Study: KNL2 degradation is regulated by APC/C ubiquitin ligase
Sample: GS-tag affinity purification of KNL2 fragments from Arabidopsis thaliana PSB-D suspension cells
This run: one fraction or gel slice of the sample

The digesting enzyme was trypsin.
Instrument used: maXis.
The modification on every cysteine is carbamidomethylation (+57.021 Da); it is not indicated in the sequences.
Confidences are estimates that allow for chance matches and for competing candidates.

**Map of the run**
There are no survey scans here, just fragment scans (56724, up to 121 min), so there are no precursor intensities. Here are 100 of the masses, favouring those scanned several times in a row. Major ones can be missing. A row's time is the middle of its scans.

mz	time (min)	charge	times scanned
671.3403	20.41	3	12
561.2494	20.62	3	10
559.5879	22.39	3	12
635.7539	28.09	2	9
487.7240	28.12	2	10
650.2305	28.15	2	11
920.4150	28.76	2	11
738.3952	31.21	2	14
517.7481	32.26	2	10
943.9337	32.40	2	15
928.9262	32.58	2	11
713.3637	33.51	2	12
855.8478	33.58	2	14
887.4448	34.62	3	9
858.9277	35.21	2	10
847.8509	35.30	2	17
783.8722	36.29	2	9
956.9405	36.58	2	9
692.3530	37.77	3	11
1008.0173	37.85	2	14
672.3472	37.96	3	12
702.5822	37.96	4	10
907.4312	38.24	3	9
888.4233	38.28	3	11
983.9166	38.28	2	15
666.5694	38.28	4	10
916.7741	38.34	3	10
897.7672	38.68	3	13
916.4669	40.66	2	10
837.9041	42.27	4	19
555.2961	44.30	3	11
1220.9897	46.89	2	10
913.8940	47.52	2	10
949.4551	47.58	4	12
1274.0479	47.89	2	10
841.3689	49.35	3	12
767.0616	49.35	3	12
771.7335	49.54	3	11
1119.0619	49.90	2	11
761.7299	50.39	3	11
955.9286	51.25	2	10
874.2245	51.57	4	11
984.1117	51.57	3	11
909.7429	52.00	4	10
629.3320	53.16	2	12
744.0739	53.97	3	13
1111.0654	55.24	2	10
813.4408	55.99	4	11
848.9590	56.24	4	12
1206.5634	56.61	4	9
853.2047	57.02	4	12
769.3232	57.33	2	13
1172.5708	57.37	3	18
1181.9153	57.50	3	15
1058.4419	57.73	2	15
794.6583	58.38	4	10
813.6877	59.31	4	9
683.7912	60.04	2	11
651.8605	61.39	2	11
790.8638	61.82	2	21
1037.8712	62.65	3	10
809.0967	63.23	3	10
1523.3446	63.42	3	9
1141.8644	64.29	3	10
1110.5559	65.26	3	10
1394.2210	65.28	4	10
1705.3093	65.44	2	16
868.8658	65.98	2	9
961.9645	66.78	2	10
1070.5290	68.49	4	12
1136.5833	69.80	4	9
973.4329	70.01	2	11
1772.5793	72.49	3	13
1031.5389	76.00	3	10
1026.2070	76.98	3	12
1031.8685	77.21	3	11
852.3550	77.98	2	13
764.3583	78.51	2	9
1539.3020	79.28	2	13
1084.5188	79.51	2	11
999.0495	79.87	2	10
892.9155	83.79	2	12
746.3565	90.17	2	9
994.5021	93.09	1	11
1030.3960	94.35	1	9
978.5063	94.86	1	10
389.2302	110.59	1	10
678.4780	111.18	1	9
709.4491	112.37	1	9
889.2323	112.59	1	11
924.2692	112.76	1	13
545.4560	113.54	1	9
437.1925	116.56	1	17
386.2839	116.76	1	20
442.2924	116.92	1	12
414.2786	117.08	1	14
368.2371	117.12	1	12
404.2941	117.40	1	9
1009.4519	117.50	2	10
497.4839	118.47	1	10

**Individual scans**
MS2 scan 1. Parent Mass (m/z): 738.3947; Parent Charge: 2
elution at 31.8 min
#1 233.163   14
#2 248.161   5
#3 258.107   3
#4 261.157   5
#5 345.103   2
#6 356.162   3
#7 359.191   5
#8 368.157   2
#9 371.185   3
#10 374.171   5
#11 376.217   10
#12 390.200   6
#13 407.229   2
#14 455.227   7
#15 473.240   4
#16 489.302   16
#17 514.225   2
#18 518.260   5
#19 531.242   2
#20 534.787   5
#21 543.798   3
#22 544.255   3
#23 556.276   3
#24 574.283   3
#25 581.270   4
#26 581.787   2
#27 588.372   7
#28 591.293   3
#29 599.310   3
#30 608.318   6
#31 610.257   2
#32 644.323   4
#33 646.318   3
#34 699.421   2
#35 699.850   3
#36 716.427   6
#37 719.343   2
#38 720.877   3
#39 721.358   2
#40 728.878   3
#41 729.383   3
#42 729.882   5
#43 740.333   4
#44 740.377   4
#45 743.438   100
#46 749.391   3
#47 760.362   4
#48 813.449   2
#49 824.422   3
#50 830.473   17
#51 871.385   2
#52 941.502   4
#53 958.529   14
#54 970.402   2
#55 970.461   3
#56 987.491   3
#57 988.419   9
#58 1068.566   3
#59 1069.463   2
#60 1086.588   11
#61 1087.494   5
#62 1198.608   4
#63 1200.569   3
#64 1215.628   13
Annotation: y2 = 248.161, y3 = 376.217, y4 = 489.302, y5 = 588.372, y6 = 716.427, y7 = 830.473, y8 = 958.529, y9 = 1086.588, y9(2+) = 543.798, y10 = 1215.628, y10(2+) = 608.318, b2 = 261.157, b3 = 390.200, b4 = 518.260, b5 = 646.318, b6 = 760.362, b8 = 987.491, y3-NH3 = 359.191, y7-NH3 = 813.449, y7-NH3(2+) = 407.229, y8-NH3 = 941.502, y9-H2O = 1068.566, y9-H2O(2+) = 534.787, y10-NH3 = 1198.608, y10-H2O(2+) = 599.310, b7-NH3 = 871.385, b8-NH3 = 970.461, a2 = 233.163, p-H2O(2+) = 729.383, p-NH3(2+) = 729.882, int EQ = 258.107
Sequences that fit:
  FLEQQNQVLQTK - 99%
From: Keratin, type II cytoskeletal 1 (KRT1, P04264, Homo sapiens) (or a close relative), a common contaminant

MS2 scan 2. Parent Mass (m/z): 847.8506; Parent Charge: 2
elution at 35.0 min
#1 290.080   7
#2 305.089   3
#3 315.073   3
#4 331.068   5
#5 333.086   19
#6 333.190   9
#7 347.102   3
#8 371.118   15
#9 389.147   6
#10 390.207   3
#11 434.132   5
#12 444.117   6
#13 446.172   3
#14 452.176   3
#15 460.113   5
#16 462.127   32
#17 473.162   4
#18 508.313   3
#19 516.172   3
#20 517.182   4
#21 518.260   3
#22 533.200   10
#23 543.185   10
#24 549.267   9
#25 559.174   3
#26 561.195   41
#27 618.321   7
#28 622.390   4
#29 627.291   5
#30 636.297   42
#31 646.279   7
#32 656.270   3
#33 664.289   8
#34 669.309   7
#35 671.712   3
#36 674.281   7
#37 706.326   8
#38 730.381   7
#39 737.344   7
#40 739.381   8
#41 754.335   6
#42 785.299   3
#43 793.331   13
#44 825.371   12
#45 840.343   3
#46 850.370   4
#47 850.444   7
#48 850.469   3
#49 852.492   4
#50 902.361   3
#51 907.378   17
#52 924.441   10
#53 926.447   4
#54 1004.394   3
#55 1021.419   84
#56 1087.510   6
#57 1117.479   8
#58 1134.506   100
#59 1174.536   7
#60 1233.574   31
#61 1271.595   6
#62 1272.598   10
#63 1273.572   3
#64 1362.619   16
Annotation: y2 = 333.190, y4 = 549.267, y5 = 664.289, y6 = 793.331, y7 = 907.378, y8 = 1021.419, y9 = 1134.506, y10 = 1233.574, y11 = 1362.619, b3 = 333.086, b4 = 462.127, b5 = 561.195, b6 = 674.281, b8 = 902.361, y5-H2O = 646.279, y8-NH3 = 1004.394, y9-NH3 = 1117.479, b3-H2O = 315.073, b4-H2O = 444.117, b5-H2O = 543.185, b6-H2O = 656.270, a3 = 305.089, a4 = 434.132, a5 = 533.200, int CE = 290.080, int GCE = 347.102, int CEV = 389.147, int GCEV = 446.172, int NNED = 473.162
Sequences that fit:
  DGCEVINNEDSEWK - 99%
From: Kinetochore-associated protein KNL-2 homolog (KNL2, F4KCE9)

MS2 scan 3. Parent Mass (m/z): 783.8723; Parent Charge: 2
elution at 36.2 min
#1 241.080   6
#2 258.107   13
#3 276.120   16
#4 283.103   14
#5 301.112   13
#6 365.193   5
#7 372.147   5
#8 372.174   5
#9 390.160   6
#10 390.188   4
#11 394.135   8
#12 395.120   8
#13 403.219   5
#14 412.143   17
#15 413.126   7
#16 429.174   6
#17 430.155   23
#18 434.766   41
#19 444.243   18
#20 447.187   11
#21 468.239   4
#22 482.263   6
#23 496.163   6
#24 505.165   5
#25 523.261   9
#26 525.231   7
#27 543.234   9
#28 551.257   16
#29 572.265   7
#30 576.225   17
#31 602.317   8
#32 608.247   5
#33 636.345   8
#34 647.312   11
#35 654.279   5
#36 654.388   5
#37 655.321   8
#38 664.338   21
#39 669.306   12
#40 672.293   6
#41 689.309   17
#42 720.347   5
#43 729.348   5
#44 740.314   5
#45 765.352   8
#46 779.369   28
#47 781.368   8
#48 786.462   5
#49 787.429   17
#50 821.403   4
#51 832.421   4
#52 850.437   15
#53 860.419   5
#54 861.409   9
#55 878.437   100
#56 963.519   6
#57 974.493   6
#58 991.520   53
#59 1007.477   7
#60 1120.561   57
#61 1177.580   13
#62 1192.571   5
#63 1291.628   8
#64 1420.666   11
Annotation: y2 = 276.120, y3 = 390.160, y4 = 447.187, y5 = 576.225, y6 = 689.309, b5 = 551.257, b6 = 664.338, b7 = 779.369, b7(2+) = 390.188, b8 = 878.437, b9 = 991.520, b10 = 1120.561, b11 = 1177.580, b12 = 1291.628, b13 = 1420.666, y2-H2O = 258.107, y3-H2O = 372.147, y4-H2O = 429.174, y4-NH3 = 430.155, b6-NH3 = 647.312, b8-H2O = 860.419, b8-NH3 = 861.409, b9-NH3 = 974.493, a5 = 523.261, a6 = 636.345, a8 = 850.437, a9 = 963.519, int EGN-H2O = 283.103, int EGN = 301.112, int HNI = 365.193
Sequences that fit:
  LGEHNIDVLEGNEQ - 99%
From: Trypsin (P00761, Sus scrofa), a common contaminant

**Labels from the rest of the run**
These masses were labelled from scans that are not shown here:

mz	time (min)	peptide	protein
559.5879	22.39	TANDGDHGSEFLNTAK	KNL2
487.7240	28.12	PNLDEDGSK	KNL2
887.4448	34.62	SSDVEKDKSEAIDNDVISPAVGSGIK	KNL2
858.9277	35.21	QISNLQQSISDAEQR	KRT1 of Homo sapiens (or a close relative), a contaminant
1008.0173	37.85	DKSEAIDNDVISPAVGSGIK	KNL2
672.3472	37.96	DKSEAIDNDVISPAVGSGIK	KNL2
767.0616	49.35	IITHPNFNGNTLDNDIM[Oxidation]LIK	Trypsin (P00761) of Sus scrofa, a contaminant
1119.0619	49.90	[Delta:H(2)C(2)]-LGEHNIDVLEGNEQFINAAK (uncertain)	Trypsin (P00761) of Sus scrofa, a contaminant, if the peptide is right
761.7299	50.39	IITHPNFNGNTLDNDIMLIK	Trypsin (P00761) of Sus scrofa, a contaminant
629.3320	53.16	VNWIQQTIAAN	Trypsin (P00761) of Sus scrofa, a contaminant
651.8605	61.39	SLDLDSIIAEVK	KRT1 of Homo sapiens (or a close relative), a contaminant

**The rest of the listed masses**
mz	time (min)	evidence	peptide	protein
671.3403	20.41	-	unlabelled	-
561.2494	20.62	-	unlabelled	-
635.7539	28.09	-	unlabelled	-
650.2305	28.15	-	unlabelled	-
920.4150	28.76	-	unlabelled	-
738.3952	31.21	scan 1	FLEQQNQVLQTK	KRT1 of Homo sapiens (or a close relative), a contaminant
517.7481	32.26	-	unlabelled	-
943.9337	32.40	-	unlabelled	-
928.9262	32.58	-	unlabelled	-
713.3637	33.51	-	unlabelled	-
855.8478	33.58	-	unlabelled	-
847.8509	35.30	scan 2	DGCEVINNEDSEWK	KNL2
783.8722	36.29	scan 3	LGEHNIDVLEGNEQ	Trypsin (P00761) of Sus scrofa, a contaminant
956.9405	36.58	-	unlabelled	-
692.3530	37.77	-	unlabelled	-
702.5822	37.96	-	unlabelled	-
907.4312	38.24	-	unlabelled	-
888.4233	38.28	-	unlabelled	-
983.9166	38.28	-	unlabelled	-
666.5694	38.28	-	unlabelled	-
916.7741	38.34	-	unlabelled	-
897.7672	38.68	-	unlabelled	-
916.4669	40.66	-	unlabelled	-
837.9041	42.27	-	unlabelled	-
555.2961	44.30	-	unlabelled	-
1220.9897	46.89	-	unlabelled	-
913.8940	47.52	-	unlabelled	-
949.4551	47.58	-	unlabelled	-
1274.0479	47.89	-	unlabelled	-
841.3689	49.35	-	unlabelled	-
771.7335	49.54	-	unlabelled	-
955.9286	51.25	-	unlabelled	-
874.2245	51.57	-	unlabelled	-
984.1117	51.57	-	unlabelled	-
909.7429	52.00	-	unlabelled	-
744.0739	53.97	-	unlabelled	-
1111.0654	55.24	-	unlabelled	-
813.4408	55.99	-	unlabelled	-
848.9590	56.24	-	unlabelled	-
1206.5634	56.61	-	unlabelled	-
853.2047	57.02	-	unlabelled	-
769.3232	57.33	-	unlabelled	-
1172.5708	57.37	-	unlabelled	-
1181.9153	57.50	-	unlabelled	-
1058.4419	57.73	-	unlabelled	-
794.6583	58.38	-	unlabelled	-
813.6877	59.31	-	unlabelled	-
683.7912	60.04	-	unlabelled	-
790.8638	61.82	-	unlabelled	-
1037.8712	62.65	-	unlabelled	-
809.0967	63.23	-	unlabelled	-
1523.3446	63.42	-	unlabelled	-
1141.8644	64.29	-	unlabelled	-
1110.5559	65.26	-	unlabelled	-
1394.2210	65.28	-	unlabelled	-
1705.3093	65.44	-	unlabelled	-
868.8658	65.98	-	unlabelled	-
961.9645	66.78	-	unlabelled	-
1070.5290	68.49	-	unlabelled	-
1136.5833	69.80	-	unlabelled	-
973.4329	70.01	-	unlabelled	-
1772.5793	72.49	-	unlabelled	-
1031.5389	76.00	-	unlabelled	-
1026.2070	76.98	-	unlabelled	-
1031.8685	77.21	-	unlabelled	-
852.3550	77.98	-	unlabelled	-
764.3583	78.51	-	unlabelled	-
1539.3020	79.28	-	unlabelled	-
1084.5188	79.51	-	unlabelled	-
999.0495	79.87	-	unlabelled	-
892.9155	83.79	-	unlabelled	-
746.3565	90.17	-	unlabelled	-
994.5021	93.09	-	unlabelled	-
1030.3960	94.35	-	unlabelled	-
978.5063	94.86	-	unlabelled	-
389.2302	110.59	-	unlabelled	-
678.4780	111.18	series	likely a PEG-type polymer or detergent, in a series with steps of C2H4O	-
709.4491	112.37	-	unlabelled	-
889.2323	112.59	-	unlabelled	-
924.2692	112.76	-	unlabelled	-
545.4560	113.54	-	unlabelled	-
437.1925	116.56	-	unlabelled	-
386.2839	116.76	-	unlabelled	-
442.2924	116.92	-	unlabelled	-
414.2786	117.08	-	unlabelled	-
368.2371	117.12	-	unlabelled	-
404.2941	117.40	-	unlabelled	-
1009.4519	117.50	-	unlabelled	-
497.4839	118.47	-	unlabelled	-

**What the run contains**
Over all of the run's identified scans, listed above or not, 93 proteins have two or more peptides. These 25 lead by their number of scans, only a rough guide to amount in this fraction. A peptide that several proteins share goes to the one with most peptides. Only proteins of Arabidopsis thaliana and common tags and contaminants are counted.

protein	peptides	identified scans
Kinetochore-associated protein KNL-2 homolog (KNL2, F4KCE9)	83	1128
Trypsin (P00761, Sus scrofa), a common contaminant	23	420
Heat shock 70 kDa protein 3 (HSP70-3, O65719)	34	147
Immunoglobulin G-binding protein G (spg, P06654, Streptococcus sp.), a common contaminant	8	144
Keratin, type II cytoskeletal 1 (KRT1, P04264, Homo sapiens), a common contaminant	23	140
Keratin, type I cytoskeletal 10 (KRT10, P13645, Homo sapiens), a common contaminant	24	139
Beta-galactosidase (lacZ, P00722, Escherichia coli)	7	97
Keratin, type II cytoskeletal 2 epidermal (KRT2, P35908, Homo sapiens), a common contaminant	23	96
Heat shock 70 kDa protein 9, mitochondrial (HSP70-9, Q8GUM2)	19	94
Heat shock 70 kDa protein 1 (HSP70-1, P22953)	16	92
Keratin, type I cytoskeletal 9 (KRT9, P35527, Homo sapiens), a common contaminant	20	81
ABC transporter E family member 2 (ABCE2, Q8LPJ4)	14	45
Heat shock 70 kDa protein 10, mitochondrial (HSP70-10, Q9LDZ0)	14	39
DEAD-box ATP-dependent RNA helicase 37 (RH37, Q84W89)	14	35
65-kDa microtubule-associated protein 1 (MAP65-1, Q9FLP0)	12	29
Heat shock 70 kDa protein 4 (HSP70-4, Q9LHA8)	12	29
Heat shock 70 kDa protein BIP1 (BIP1, Q9LKR3) (or a close relative)	10	28
Heat shock 70 kDa protein 7, chloroplastic (HSP70-7, Q9LTX9)	9	23
SART-1 family protein DOT2 (DOT2, Q9LFE0)	8	21
Dolichyl-diphosphooligosaccharide--protein glycosyltransferase subunit 2 (RPN2, Q93Z16)	9	17
Heat shock 70 kDa protein 2 (HSP70-2, P22954)	5	17
Pentatricopeptide repeat-containing protein At4g16390, chloroplastic (P67, Q8GWE0)	8	16
ABC transporter F family member 1 (ABCF1, Q9FJH6)	7	15
Keratin, type I cytoskeletal 14 (KRT14, P02533, Homo sapiens), a common contaminant	7	14
Twinkle homolog protein, chloroplastic/mitochondrial (At1g30680, B5X582)	6	14